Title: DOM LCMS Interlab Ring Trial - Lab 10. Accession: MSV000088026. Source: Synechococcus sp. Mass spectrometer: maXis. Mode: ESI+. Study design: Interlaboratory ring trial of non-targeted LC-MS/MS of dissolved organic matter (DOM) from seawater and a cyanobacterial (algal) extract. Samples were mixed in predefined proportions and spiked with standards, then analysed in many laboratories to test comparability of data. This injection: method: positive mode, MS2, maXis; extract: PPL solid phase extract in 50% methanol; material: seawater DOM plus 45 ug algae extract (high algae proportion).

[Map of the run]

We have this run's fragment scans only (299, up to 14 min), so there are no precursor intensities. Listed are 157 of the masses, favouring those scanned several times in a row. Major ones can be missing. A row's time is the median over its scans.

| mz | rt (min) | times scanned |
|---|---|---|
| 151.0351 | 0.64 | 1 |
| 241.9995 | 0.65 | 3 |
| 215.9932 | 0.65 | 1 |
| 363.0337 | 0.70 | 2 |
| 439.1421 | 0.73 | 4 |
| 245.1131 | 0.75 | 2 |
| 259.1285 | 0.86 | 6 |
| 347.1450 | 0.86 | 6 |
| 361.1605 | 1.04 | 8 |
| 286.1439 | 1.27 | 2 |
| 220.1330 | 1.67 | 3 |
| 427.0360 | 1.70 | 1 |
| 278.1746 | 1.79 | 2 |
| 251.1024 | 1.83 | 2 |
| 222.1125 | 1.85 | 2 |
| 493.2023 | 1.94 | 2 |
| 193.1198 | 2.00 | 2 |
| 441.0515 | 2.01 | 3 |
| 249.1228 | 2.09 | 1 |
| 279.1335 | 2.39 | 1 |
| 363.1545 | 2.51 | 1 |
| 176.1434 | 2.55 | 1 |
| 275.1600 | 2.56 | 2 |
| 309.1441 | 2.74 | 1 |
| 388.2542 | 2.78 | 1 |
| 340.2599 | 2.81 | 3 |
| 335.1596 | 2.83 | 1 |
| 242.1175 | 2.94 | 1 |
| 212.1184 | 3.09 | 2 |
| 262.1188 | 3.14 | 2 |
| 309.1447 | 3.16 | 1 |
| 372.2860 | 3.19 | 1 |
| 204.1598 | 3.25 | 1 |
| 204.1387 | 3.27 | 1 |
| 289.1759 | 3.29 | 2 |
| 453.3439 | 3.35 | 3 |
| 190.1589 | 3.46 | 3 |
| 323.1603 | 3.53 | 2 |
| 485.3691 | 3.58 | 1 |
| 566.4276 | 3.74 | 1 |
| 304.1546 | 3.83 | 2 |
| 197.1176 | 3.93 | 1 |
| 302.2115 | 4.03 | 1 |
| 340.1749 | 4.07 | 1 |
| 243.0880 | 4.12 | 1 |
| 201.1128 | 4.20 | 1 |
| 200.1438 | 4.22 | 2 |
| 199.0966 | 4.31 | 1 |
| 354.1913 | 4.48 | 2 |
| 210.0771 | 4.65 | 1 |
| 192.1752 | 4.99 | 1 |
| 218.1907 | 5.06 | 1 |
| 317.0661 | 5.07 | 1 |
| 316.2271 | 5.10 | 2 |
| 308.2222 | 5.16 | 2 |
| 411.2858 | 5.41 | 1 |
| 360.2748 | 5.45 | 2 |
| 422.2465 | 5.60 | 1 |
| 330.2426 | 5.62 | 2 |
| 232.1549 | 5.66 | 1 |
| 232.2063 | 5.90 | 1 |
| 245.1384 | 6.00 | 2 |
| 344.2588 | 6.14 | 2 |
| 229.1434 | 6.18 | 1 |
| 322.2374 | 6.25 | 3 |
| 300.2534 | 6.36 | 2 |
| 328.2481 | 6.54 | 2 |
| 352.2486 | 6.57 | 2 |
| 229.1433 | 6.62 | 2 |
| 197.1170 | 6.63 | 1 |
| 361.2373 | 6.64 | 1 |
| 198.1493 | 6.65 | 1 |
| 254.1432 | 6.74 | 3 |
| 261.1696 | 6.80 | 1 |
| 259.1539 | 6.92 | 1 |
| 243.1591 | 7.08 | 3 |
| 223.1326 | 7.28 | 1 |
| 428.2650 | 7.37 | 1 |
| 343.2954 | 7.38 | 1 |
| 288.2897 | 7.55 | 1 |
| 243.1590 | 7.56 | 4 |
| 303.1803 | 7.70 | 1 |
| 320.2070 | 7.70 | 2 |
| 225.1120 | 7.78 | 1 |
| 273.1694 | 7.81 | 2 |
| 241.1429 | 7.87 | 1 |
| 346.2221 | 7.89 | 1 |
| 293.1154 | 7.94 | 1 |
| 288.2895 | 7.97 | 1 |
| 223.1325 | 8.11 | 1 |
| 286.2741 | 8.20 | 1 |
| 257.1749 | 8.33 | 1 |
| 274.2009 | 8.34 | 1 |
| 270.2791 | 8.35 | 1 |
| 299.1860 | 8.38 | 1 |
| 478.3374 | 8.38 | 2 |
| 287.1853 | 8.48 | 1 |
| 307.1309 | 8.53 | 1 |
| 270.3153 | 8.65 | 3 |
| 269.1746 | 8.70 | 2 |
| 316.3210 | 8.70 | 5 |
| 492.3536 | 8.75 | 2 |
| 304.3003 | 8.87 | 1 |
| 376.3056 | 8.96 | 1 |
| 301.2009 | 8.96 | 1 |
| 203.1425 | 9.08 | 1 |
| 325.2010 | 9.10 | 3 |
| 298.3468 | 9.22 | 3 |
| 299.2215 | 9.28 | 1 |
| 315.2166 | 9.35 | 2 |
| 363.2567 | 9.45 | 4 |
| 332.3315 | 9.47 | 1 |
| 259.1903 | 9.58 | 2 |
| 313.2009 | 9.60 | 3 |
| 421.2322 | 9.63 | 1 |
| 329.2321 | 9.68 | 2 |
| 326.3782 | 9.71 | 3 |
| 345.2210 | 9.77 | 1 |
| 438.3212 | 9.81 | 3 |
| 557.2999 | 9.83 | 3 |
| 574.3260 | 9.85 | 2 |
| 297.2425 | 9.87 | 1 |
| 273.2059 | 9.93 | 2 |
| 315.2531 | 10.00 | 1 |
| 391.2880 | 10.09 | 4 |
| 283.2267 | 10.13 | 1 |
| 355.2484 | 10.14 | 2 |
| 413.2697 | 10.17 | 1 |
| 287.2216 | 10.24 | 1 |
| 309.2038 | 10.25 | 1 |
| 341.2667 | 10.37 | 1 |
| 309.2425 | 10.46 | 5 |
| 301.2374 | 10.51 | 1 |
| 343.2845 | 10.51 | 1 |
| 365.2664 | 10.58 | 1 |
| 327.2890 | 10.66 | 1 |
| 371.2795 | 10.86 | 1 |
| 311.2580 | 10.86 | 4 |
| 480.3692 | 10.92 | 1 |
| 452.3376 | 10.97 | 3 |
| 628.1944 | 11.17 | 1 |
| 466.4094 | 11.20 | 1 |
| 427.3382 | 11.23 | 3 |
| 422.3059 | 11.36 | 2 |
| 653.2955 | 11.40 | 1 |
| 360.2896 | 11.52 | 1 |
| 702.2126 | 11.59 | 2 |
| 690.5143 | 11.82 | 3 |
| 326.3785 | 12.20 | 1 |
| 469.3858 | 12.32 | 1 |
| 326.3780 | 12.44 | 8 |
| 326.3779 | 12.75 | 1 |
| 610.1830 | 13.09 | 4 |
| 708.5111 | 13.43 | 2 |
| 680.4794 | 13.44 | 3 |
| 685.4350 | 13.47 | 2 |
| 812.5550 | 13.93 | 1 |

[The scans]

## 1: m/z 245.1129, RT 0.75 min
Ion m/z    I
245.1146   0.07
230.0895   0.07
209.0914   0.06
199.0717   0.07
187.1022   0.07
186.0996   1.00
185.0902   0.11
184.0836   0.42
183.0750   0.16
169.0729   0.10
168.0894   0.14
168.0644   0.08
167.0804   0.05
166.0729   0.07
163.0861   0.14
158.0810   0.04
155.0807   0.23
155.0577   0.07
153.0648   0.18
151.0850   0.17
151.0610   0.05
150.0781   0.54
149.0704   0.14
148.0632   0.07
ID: [M+H]+ of C10H16N2O5, probably Palythine, COC1=C(NCC(=O)O)CC(O)(CO)CC1=N. Likely class: Carboxylic acids and derivatives.
Possible structures for C10H16N2O5 [M+H]+ (probability):
- Palythine, COC1=C(NCC(=O)O)CC(O)(CO)CC1=N 79%
- none of these 21%
Annotated peaks:
- 149.0704 = C8H9N2O+
- 150.0781 = C8H10N2O+•
- 153.0648 = C7H9N2O2+ (C3H8O3 lost)
- 155.0807 = C7H11N2O2+ (C3H6O3 lost)
- 158.0810 = C7H12NO3+ (C3H5NO2 lost)
- 163.0861 = C9H11N2O+
- 167.0804 = C8H11N2O2+ (C2H6O3 lost)
- 168.0644 = C8H10NO3+ (C2H7NO2 lost)
- 168.0894 = C8H12N2O2+•
- 169.0729 = C8H11NO3+•
- 183.0750 = C8H11N2O3+ (C2H6O2 lost)
- 184.0836 = C8H12N2O3+•
- 209.0914 = C10H13N2O3+ (2 H2O lost)
- 245.1146 = C10H17N2O5+ (precursor)

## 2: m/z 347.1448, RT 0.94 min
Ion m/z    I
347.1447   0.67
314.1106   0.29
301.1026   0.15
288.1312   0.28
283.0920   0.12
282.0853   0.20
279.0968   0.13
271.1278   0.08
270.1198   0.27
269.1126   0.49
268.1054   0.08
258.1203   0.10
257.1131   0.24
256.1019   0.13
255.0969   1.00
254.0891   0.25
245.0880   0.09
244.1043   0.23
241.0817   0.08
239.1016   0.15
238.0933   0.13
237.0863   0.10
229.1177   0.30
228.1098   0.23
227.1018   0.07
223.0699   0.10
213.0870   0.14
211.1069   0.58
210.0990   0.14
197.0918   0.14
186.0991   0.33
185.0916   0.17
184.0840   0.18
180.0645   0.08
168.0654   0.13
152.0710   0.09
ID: Likely formula C14H22N2O8 ([M+H]+, ion C14H23N2O8+). Likely class: Carboxylic acids and derivatives.
Annotated peaks:
- 152.0710 = C8H10NO2+
- 168.0654 = C8H10NO3+
- 180.0645 = C9H10NO3+
- 184.0840 = C8H12N2O3+•
- 185.0916 = C8H13N2O3+
- 197.0918 = C9H13N2O3+
- 210.0990 = C10H14N2O3+•
- 211.1069 = C10H15N2O3+
- 213.0870 = C9H13N2O4+
- 227.1018 = C10H15N2O4+
- 228.1098 = C10H16N2O4+•
- 229.1177 = C10H17N2O4+
- 237.0863 = C11H13N2O4+
- 238.0933 = C11H14N2O4+•
- 239.1016 = C11H15N2O4+
- 241.0817 = C10H13N2O5+
- 244.1043 = C10H16N2O5+•
- 254.0891 = C11H14N2O5+•
- 255.0969 = C11H15N2O5+ (C3H8O3 lost)
- 257.1131 = C11H17N2O5+ (C3H6O3 lost)
- 269.1126 = C12H17N2O5+ (C2H6O3 lost)
- 270.1198 = C12H18N2O5+•
- 271.1278 = C12H19N2O5+ (C2H4O3 lost)
- 279.0968 = C13H15N2O5+
- 283.0920 = C12H15N2O6+
- 288.1312 = C12H20N2O6+•
- 301.1026 = C12H17N2O7+ (C2H6O lost)
- 314.1106 = C13H18N2O7+•
- 347.1447 = C14H23N2O8+ (precursor)

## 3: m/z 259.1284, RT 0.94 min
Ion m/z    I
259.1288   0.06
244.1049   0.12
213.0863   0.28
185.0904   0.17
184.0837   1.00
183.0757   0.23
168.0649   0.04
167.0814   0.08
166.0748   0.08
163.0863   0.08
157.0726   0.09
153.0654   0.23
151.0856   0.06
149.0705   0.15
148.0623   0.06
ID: Likely formula C11H18N2O5 ([M+H]+, ion C11H19N2O5+).
Annotated peaks:
- 149.0705 = C8H9N2O+
- 151.0856 = C8H11N2O+
- 153.0654 = C7H9N2O2+
- 163.0863 = C9H11N2O+
- 167.0814 = C8H11N2O2+ (C3H8O3 lost)
- 168.0649 = C8H10NO3+ (C3H9NO2 lost)
- 183.0757 = C8H11N2O3+ (C3H8O2 lost)
- 184.0837 = C8H12N2O3+•
- 213.0863 = C9H13N2O4+ (C2H6O lost)
- 244.1049 = C10H16N2O5+•
- 259.1288 = C11H19N2O5+ (precursor)

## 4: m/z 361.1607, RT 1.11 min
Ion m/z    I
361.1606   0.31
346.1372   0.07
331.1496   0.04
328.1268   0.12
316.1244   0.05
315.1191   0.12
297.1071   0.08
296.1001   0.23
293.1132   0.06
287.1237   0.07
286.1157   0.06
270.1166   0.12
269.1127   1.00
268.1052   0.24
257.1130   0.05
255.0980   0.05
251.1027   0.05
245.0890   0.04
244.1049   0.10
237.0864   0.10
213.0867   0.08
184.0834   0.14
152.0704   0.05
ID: Likely formula C15H24N2O8 ([M+H]+, ion C15H25N2O8+). Likely class: Carboxylic acids and derivatives.
Annotated peaks:
- 152.0704 = C8H10NO2+
- 184.0834 = C8H12N2O3+•
- 213.0867 = C9H13N2O4+
- 244.1049 = C10H16N2O5+•
- 251.1027 = C12H15N2O4+
- 255.0980 = C11H15N2O5+
- 257.1130 = C11H17N2O5+
- 268.1052 = C12H16N2O5+•
- 269.1127 = C12H17N2O5+ (C3H8O3 lost)
- 287.1237 = C12H19N2O6+ (C3H6O2 lost)
- 293.1132 = C14H17N2O5+
- 296.1001 = C13H16N2O6+•
- 297.1071 = C13H17N2O6+
- 315.1191 = C13H19N2O7+ (C2H6O lost)
- 328.1268 = C14H20N2O7+•
- 331.1496 = C14H23N2O7+ (CH2O lost)
- 361.1606 = C15H25N2O8+ (precursor)

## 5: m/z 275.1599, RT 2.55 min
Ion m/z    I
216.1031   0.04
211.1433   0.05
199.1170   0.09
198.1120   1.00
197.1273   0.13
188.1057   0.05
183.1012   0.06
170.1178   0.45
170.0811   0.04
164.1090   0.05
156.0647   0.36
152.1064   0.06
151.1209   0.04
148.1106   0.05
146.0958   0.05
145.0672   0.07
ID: Likely CC(=O)NCCCCNC(CCCC(=O)O)C(=O)O or a close isomer (C12H22N2O5, [M+H]+). Likely class: Carboxylic acids and derivatives.
Possible structures for C12H22N2O5 [M+H]+ (probability):
- CC(=O)NCCCCNC(CCCC(=O)O)C(=O)O 45%
- none of these 55%
Annotated peaks:
- 146.0958 = C10H12N+
- 148.1106 = C10H14N+
- 152.1064 = C9H14NO+
- 156.0647 = C7H10NO3+
- 170.0811 = C8H12NO3+
- 170.1178 = C9H16NO2+
- 183.1012 = C10H15O3+ (C2H8N2O2 lost)
- 197.1273 = C10H17N2O2+ (C2H6O3 lost)
- 198.1120 = C10H16NO3+ (C2H7NO2 lost)
- 211.1433 = C11H19N2O2+ (CH2O2 + H2O lost)

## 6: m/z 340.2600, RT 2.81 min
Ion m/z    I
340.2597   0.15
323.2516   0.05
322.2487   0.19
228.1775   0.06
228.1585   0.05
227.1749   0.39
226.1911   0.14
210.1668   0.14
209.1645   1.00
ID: [M+H]+ of C18H33N3O3; best candidate, uncertain: O=C1CCCCCNC(=O)CCCCCNC(=O)CCCCCN1.
Possible structures for C18H33N3O3 [M+H]+ (probability):
- O=C1CCCCCNC(=O)CCCCCNC(=O)CCCCCN1 63%
- none of these 37%
Annotated peaks:
- 209.1645 = C12H21N2O+
- 226.1911 = C12H24N3O+
- 227.1749 = C12H23N2O2+
- 228.1585 = C12H22NO3+
- 322.2487 = C18H32N3O2+ (H2O lost)
- 340.2597 = C18H34N3O3+ (precursor)

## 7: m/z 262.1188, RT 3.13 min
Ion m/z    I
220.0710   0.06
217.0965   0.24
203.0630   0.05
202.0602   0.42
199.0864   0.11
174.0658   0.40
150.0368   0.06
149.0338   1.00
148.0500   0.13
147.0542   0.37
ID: Imazapyr, C13H15N3O3, [M+H]+, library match (level 2). SMILES CC(C)C1(C)N=C(c2ncccc2C(=O)O)NC1=O.
Annotated peaks:
- 147.0542 = C8H7N2O+
- 148.0500 = C7H6N3O+
- 149.0338 = C7H5N2O2+
- 174.0658 = C9H8N3O+ (C4H8O2 lost)
- 199.0864 = C12H11N2O+ (CH5NO2 lost)
- 202.0602 = C10H8N3O2+ (C3H8O lost)
- 217.0965 = C12H13N2O2+ (CH3NO lost)
- 220.0710 = C10H10N3O3+ (C3H6 lost)

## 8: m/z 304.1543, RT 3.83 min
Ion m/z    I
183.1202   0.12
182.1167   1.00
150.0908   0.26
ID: [M+H]+ of C17H21NO4, probably Cocaine, COC(=O)C1C(OC(=O)c2ccccc2)CC2CCC1N2C. Likely class: Benzene and substituted derivatives.
Possible structures for C17H21NO4 [M+H]+ (probability):
- Cocaine, COC(=O)C1C(OC(=O)c2ccccc2)CC2CCC1N2C 80%
- COC(=O)C1(OC(=O)c2ccccc2)CC2CCC(C1)N2C 4%
- none of these 16%
Annotated peaks:
- 150.0908 = C9H12NO+
- 182.1167 = C10H16NO2+

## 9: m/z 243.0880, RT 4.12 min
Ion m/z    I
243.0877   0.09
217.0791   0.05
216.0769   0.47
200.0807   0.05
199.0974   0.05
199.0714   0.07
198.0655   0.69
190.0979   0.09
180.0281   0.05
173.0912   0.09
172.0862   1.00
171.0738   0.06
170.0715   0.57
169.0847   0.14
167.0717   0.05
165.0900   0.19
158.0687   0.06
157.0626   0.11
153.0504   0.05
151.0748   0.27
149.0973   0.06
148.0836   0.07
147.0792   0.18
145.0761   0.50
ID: C12H10N4O2, [M+H]+: lumichrome or an isomer (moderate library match). c1(O)nc(O)nc2nc3cc(C)c(C)cc3nc12. Compound class: Pteridines and derivatives.
Annotated peaks:
- 145.0761 = C9H9N2+ (C3H2N2O2 lost)
- 157.0626 = C9H7N3+•
- 170.0715 = C10H8N3+ (C2H3NO2 lost)
- 172.0862 = C10H10N3+ (C2HNO2 lost)
- 198.0655 = C11H8N3O+ (CH3NO lost)
- 199.0974 = C11H11N4+ (CO2 lost)
- 200.0807 = C11H10N3O+ (HNCO lost)
- 216.0769 = C11H10N3O2+ (HCN lost)
- 243.0877 = C12H11N4O2+ (precursor)

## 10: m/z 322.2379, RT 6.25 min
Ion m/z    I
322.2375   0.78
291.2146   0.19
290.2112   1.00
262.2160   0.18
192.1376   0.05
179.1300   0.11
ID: [M+H]+ of C19H31NO3; a weak lead is methyl 12-(5-hydroxy-6-methyl-2-pyridinyl)dodecanoate, COC(=O)CCCCCCCCCCCc1ccc(O)c(C)n1 or something close to it.
Possible structures for C19H31NO3 [M+H]+ (probability):
- methyl 12-(5-hydroxy-6-methyl-2-pyridinyl)dodecanoate, COC(=O)CCCCCCCCCCCc1ccc(O)c(C)n1 27%
- none of these 73%
Annotated peaks:
- 179.1300 = C11H17NO+•
- 192.1376 = C12H18NO+
- 262.2160 = C17H28NO+ (C2H4O2 lost)
- 290.2112 = C18H28NO2+ (CH4O lost)
- 322.2375 = C19H32NO3+ (precursor)

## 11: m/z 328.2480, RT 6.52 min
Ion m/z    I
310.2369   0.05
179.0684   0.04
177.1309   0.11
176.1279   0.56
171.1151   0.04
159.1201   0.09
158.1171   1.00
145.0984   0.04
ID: [M+H]+ of C18H33NO4; a weak lead is CC(C)CC1NC(=O)CCCCCCCC(C)OC(=O)CC1O or something close to it.
Annotated peaks:
- 158.1171 = C8H16NO2+
- 176.1279 = C8H18NO3+
- 310.2369 = C18H32NO3+ (H2O lost)

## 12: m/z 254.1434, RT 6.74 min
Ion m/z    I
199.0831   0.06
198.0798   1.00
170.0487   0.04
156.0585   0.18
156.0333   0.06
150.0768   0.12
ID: Neutral formula C11H19N5S ([M+H]+); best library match Irgarol, SMILES CSc1nc(NC2CC2)nc(NC(C)(C)C)n1.
Annotated peaks:
- 150.0768 = C6H8N5+
- 156.0585 = C6H10N3S+ (C5H10N2 lost)
- 170.0487 = C5H8N5S+ (C6H12 lost)
- 198.0798 = C7H12N5S+ (C4H8 lost)

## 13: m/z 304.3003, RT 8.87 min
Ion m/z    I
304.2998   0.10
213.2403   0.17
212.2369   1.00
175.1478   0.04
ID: [M]+ of C21H38N: Benzododecinium, CCCCCCCCCCCC[N+](C)(C)Cc1ccccc1, or an isomer much like it. Likely class: Benzene and substituted derivatives.
Annotated peaks:
- 175.1478 = C13H19+
- 212.2369 = C14H30N+ (C7H8 lost)
- 304.2998 = C21H38N+ (precursor)

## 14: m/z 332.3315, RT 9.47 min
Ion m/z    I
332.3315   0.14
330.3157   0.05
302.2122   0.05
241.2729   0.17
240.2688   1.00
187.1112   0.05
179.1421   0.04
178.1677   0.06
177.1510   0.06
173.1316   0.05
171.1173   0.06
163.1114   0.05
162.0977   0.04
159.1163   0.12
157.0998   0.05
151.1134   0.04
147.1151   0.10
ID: [M]+ of C23H42N: Benzyl-dimethyl-tetradecylammonium, CCCCCCCCCCCCCC[N+](C)(C)Cc1ccccc1, or an isomer much like it. Likely class: Benzene and substituted derivatives.
Possible structures for C23H42N [M]+ (probability):
- Benzyl-dimethyl-tetradecylammonium, CCCCCCCCCCCCCC[N+](C)(C)Cc1ccccc1 43%
- none of these 57%
Annotated peaks:
- 159.1163 = C12H15+
- 173.1316 = C13H17+
- 240.2688 = C16H34N+ (C7H8 lost)
- 332.3315 = C23H42N+ (precursor)

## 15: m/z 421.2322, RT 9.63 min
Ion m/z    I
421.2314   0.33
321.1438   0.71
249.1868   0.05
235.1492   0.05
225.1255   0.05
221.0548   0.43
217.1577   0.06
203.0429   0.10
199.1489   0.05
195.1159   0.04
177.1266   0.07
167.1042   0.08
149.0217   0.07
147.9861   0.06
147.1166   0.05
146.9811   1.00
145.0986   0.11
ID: [M+Na]+ of C18H39O7P, probably Tri(butoxyethyl)phosphate, CCCCOCCOP(=O)(OCCOCCCC)OCCOCCCC.
Possible structures for C18H39O7P [M+Na]+ (probability):
- Tri(butoxyethyl)phosphate, CCCCOCCOP(=O)(OCCOCCCC)OCCOCCCC 77%
- tris[2-(2-methylpropoxy)ethyl] phosphate, CC(C)COCCOP(=O)(OCCOCC(C)C)OCCOCC(C)C 7%
- none of these 16%
Annotated peaks:
- 146.9811 = C2H5NaO4P+
- 147.1166 = C11H15+
- 167.1042 = C8H16NaO2+
- 177.1266 = C12H17O+
- 195.1159 = C15H15+
- 203.0429 = C6H13NaO4P+
- 217.1577 = C15H21O+
- 221.0548 = C6H15NaO5P+
- 321.1438 = C12H27NaO6P+
- 421.2314 = C18H39NaO7P+ (precursor)

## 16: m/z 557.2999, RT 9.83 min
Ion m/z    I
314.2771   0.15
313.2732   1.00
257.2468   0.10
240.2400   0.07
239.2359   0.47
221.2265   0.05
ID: Tentatively the lipid SQMG 16:0 (C25H48O11S, [M+H]+).
Annotated peaks:
- 221.2265 = C16H29+
- 239.2359 = C16H31O+
- 257.2468 = C16H33O2+
- 313.2732 = C19H37O3+

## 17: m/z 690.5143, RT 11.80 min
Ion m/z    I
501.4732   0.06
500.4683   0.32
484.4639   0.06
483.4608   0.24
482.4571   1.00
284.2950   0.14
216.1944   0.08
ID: Probably HexCer 31:1;O4, C37H71NO10, as [M+H]+.
Annotated peaks:
- 216.1944 = C12H26NO2+
- 284.2950 = C18H38NO+
- 482.4571 = C30H60NO3+

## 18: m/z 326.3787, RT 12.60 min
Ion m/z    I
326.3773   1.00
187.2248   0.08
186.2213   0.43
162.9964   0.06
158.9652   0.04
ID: [M]+ of C22H48N: Didecyl-dimethylammonium, CCCCCCCCCC[N+](C)(C)CCCCCCCCCC, or an isomer much like it. Likely class: Organonitrogen compounds.
Annotated peaks:
- 186.2213 = C12H28N+
- 326.3773 = C22H48N+ (precursor)

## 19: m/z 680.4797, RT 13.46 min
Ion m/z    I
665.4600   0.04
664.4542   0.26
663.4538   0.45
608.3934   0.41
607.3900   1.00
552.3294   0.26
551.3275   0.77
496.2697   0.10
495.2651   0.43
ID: [M+NH4]+ of C42H63O4P, probably Tris(2,4-di-tert-butylphenyl)phosphate, CC(C)(C)c1ccc(OP(=O)(Oc2ccc(C(C)(C)C)cc2C(C)(C)C)Oc2ccc(C(C)(C)C)cc2C(C)(C)C)c(C(C)(C)C)c1. Likely class: Organic phosphoric acids and derivatives.
Possible structures for C42H63O4P [M+NH4]+ (probability):
- Tris(2,4-di-tert-butylphenyl)phosphate, CC(C)(C)c1ccc(OP(=O)(Oc2ccc(C(C)(C)C)cc2C(C)(C)C)Oc2ccc(C(C)(C)C)cc2C(C)(C)C)c(C(C)(C)C)c1 80%
- none of these 20%
Annotated peaks:
- 495.2651 = C30H40O4P+
- 551.3275 = C34H48O4P+
- 607.3900 = C38H56O4P+ (C4H11N lost)
- 663.4538 = C42H64O4P+ (NH3 lost)

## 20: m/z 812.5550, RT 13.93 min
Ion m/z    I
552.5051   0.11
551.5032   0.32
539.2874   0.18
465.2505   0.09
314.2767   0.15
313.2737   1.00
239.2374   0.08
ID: sulfoquinovosyldiacylglycerol; SQDG 16:0_16:0; C41H78O12S; [M+NH4]+.
Annotated peaks:
- 239.2374 = C16H31O+
- 313.2737 = C19H37O3+
- 465.2505 = C22H41O8S+
- 539.2874 = C25H47O10S+
- 551.5032 = C35H67O4+

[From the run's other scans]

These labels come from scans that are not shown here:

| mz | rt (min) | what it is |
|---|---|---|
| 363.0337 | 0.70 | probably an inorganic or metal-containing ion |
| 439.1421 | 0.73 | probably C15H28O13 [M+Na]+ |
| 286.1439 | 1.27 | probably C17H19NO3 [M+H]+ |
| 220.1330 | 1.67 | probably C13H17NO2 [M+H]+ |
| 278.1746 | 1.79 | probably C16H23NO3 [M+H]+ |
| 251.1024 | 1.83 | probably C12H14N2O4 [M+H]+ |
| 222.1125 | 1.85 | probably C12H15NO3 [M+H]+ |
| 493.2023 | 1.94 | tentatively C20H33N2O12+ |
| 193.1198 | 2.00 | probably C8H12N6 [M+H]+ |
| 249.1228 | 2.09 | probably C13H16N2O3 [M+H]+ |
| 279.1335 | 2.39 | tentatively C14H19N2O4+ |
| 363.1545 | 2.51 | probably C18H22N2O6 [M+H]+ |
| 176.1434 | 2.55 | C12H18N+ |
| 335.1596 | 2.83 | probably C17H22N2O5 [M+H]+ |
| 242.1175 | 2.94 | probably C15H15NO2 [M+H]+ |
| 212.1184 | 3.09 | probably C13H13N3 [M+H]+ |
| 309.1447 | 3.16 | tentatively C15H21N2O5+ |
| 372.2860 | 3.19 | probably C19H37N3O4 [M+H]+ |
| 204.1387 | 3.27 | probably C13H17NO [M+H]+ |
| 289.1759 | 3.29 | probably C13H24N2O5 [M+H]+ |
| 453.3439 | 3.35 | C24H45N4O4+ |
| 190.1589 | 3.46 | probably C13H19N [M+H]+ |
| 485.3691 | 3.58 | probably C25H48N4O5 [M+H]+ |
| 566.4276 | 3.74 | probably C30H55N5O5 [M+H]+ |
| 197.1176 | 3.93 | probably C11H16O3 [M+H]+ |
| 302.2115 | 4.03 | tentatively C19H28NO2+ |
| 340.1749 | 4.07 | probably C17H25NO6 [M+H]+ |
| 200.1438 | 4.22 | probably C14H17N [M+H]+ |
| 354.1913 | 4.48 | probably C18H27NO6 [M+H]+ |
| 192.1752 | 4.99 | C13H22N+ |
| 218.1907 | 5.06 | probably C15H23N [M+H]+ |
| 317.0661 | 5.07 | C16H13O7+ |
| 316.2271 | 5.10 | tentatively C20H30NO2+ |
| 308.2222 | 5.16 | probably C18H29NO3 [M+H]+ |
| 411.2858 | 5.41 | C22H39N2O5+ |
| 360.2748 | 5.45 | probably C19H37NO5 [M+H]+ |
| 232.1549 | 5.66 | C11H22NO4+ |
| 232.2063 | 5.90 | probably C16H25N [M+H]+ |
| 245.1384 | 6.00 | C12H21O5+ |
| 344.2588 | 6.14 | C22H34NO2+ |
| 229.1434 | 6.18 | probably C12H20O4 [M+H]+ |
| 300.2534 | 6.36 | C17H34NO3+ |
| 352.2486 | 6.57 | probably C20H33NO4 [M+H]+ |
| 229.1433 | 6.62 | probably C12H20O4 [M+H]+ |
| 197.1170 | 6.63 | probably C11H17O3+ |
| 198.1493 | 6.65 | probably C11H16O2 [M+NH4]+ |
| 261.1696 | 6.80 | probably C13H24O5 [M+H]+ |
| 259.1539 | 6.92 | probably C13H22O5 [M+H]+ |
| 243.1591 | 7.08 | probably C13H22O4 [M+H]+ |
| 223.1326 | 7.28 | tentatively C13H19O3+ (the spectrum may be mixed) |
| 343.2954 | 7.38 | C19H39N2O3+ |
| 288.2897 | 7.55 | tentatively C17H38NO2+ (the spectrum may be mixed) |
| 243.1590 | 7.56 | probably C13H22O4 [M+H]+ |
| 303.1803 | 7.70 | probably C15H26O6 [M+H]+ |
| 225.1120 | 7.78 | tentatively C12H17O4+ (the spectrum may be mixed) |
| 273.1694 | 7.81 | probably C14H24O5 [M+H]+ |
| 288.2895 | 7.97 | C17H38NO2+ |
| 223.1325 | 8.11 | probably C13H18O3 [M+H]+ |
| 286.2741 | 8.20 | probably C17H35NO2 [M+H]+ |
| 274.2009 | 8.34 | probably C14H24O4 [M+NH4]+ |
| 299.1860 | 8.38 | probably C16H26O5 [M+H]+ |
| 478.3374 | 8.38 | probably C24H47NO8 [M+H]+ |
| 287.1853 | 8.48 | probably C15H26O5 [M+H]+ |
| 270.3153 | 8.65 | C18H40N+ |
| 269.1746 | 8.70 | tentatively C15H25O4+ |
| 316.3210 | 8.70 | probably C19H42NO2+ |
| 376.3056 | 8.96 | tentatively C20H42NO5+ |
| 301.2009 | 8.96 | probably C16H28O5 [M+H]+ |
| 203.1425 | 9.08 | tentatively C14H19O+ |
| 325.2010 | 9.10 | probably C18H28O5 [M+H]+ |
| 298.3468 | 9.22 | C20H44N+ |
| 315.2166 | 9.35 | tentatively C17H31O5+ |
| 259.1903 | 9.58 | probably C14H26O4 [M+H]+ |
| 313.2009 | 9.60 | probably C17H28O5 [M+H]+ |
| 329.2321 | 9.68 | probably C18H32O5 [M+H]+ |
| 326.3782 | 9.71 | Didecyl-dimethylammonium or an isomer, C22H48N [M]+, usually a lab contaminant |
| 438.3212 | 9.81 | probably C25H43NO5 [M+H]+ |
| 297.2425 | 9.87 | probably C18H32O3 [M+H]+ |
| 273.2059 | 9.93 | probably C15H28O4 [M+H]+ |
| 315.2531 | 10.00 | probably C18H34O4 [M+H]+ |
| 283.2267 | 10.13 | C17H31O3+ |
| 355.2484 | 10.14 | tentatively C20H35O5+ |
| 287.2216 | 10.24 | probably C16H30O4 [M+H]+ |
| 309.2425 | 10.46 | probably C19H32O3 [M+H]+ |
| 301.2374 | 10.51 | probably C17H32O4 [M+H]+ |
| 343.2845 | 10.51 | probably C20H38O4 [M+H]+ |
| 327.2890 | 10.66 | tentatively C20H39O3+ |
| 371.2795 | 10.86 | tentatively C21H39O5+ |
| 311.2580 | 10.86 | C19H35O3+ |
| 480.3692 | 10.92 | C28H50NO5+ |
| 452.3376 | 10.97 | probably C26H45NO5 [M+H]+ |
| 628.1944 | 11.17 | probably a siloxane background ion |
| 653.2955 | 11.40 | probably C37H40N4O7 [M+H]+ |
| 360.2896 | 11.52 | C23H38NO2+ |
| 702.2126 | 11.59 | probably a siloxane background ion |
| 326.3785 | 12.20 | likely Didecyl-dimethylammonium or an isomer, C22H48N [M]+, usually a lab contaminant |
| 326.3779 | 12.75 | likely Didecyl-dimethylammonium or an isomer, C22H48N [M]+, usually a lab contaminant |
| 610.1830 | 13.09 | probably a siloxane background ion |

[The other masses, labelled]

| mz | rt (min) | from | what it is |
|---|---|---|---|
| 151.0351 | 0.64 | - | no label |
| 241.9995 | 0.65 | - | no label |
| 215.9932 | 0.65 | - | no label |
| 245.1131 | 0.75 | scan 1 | likely Palythine, C10H16N2O5 [M+H]+ |
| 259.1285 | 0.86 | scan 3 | probably C11H18N2O5 [M+H]+ |
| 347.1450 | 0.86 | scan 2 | probably C14H22N2O8 [M+H]+ |
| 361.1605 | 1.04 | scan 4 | probably C15H24N2O8 [M+H]+ |
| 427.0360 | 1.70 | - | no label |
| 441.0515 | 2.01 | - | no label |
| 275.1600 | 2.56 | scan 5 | likely CC(=O)NCCCCNC(CCCC(=O)O)C(=O)O or an isomer, C12H22N2O5 [M+H]+ |
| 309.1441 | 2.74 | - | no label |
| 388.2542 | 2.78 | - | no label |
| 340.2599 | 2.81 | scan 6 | tentatively O=C1CCCCCNC(=O)CCCCCNC(=O)CCCCCN1, C18H33N3O3 [M+H]+, usually a lab contaminant |
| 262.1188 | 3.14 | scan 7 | putatively Imazapyr, C13H15N3O3 [M+H]+ |
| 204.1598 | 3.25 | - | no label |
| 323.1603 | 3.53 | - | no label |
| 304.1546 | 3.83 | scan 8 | likely Cocaine, C17H21NO4 [M+H]+ |
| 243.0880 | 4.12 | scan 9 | tentatively lumichrome or an isomer, C12H10N4O2 [M+H]+ |
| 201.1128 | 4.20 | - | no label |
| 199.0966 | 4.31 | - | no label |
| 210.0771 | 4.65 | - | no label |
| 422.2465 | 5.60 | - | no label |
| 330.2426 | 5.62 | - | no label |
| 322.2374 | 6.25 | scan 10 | tentatively methyl 12-(5-hydroxy-6-methyl-2-pyridinyl)dodecanoate or an isomer, C19H31NO3 [M+H]+ |
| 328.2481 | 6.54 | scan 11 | tentatively CC(C)CC1NC(=O)CCCCCCCC(C)OC(=O)CC1O or an isomer, C18H33NO4 [M+H]+ |
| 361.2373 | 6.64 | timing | probably [2M+H]+ of the molecule that gives 198.1493 (C11H16O2) |
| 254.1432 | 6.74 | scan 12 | putatively Irgarol, C11H19N5S [M+H]+ |
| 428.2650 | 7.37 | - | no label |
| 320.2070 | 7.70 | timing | probably [M+NH4]+ of the molecule that gives 303.1803 (C15H26O6) |
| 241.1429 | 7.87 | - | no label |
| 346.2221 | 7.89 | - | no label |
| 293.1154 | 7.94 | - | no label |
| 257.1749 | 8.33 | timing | probably [M+H]+ of the molecule that gives 274.2009 (C14H24O4) |
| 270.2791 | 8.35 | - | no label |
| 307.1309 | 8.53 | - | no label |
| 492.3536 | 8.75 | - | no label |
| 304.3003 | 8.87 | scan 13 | Benzododecinium or an isomer, C21H38N [M]+, usually a lab contaminant |
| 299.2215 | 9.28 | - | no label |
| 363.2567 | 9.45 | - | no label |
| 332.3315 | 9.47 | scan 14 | Benzyl-dimethyl-tetradecylammonium or an isomer, C23H42N [M]+, usually a lab contaminant |
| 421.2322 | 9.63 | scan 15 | likely Tri(butoxyethyl)phosphate, C18H39O7P [M+Na]+, usually a lab contaminant |
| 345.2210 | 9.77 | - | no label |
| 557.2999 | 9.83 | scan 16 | tentatively SQMG 16:0, C25H48O11S [M+H]+ |
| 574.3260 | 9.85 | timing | probably [M+NH4]+ of the molecule that gives 557.2999 (tentatively SQMG 16:0) |
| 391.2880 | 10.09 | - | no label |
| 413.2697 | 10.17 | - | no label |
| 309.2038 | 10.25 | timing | probably [M+Na]+ of the molecule that gives 287.2216 (C16H30O4) |
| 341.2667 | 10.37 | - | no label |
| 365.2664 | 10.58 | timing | probably [M+Na]+ of the molecule that gives 343.2845 (C20H38O4) |
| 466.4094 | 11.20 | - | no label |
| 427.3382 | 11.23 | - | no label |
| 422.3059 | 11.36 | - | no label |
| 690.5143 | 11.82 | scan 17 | likely HexCer 31:1;O4, C37H71NO10 [M+H]+ |
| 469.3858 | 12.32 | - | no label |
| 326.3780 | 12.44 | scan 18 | Didecyl-dimethylammonium or an isomer, C22H48N [M]+, usually a lab contaminant |
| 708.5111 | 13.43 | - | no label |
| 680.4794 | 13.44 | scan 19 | likely Tris(2,4-di-tert-butylphenyl)phosphate, C42H63O4P [M+NH4]+, usually a lab contaminant |
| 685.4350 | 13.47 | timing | probably [M+Na]+ of the molecule that gives 680.4794 (likely Tris(2,4-di-tert-butylphenyl)phosphate), usually a lab contaminant |
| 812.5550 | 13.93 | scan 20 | SQDG 16:0_16:0, C41H78O12S [M+NH4]+ |

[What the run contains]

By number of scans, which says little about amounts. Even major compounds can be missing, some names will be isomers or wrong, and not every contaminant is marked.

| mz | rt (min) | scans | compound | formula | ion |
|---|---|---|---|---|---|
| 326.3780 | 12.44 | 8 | Didecyl-dimethylammonium or an isomer, usually a lab contaminant | C22H48N | [M]+ |
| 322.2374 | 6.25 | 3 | tentatively methyl 12-(5-hydroxy-6-methyl-2-pyridinyl)dodecanoate or an isomer | C19H31NO3 | [M+H]+ |
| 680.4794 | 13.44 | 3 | likely Tris(2,4-di-tert-butylphenyl)phosphate, usually a lab contaminant | C42H63O4P | [M+NH4]+ |
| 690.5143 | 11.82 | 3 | likely HexCer 31:1;O4 | C37H71NO10 | [M+H]+ |
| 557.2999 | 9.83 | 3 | tentatively SQMG 16:0 | C25H48O11S | [M+H]+ |
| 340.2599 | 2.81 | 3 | tentatively O=C1CCCCCNC(=O)CCCCCNC(=O)CCCCCN1, usually a lab contaminant | C18H33N3O3 | [M+H]+ |
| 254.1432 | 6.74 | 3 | putatively Irgarol | C11H19N5S | [M+H]+ |
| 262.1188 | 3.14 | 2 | putatively Imazapyr | C13H15N3O3 | [M+H]+ |
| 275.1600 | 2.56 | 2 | likely CC(=O)NCCCCNC(CCCC(=O)O)C(=O)O or an isomer | C12H22N2O5 | [M+H]+ |
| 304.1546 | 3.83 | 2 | likely Cocaine | C17H21NO4 | [M+H]+ |
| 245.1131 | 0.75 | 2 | likely Palythine | C10H16N2O5 | [M+H]+ |
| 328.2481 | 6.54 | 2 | tentatively CC(C)CC1NC(=O)CCCCCCCC(C)OC(=O)CC1O or an isomer | C18H33NO4 | [M+H]+ |
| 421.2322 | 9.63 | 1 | likely Tri(butoxyethyl)phosphate, usually a lab contaminant | C18H39O7P | [M+Na]+ |
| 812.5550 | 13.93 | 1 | SQDG 16:0_16:0 | C41H78O12S | [M+NH4]+ |
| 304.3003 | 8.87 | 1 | Benzododecinium or an isomer, usually a lab contaminant | C21H38N | [M]+ |
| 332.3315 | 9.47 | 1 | Benzyl-dimethyl-tetradecylammonium or an isomer, usually a lab contaminant | C23H42N | [M]+ |
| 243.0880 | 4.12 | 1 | tentatively lumichrome or an isomer | C12H10N4O2 | [M+H]+ |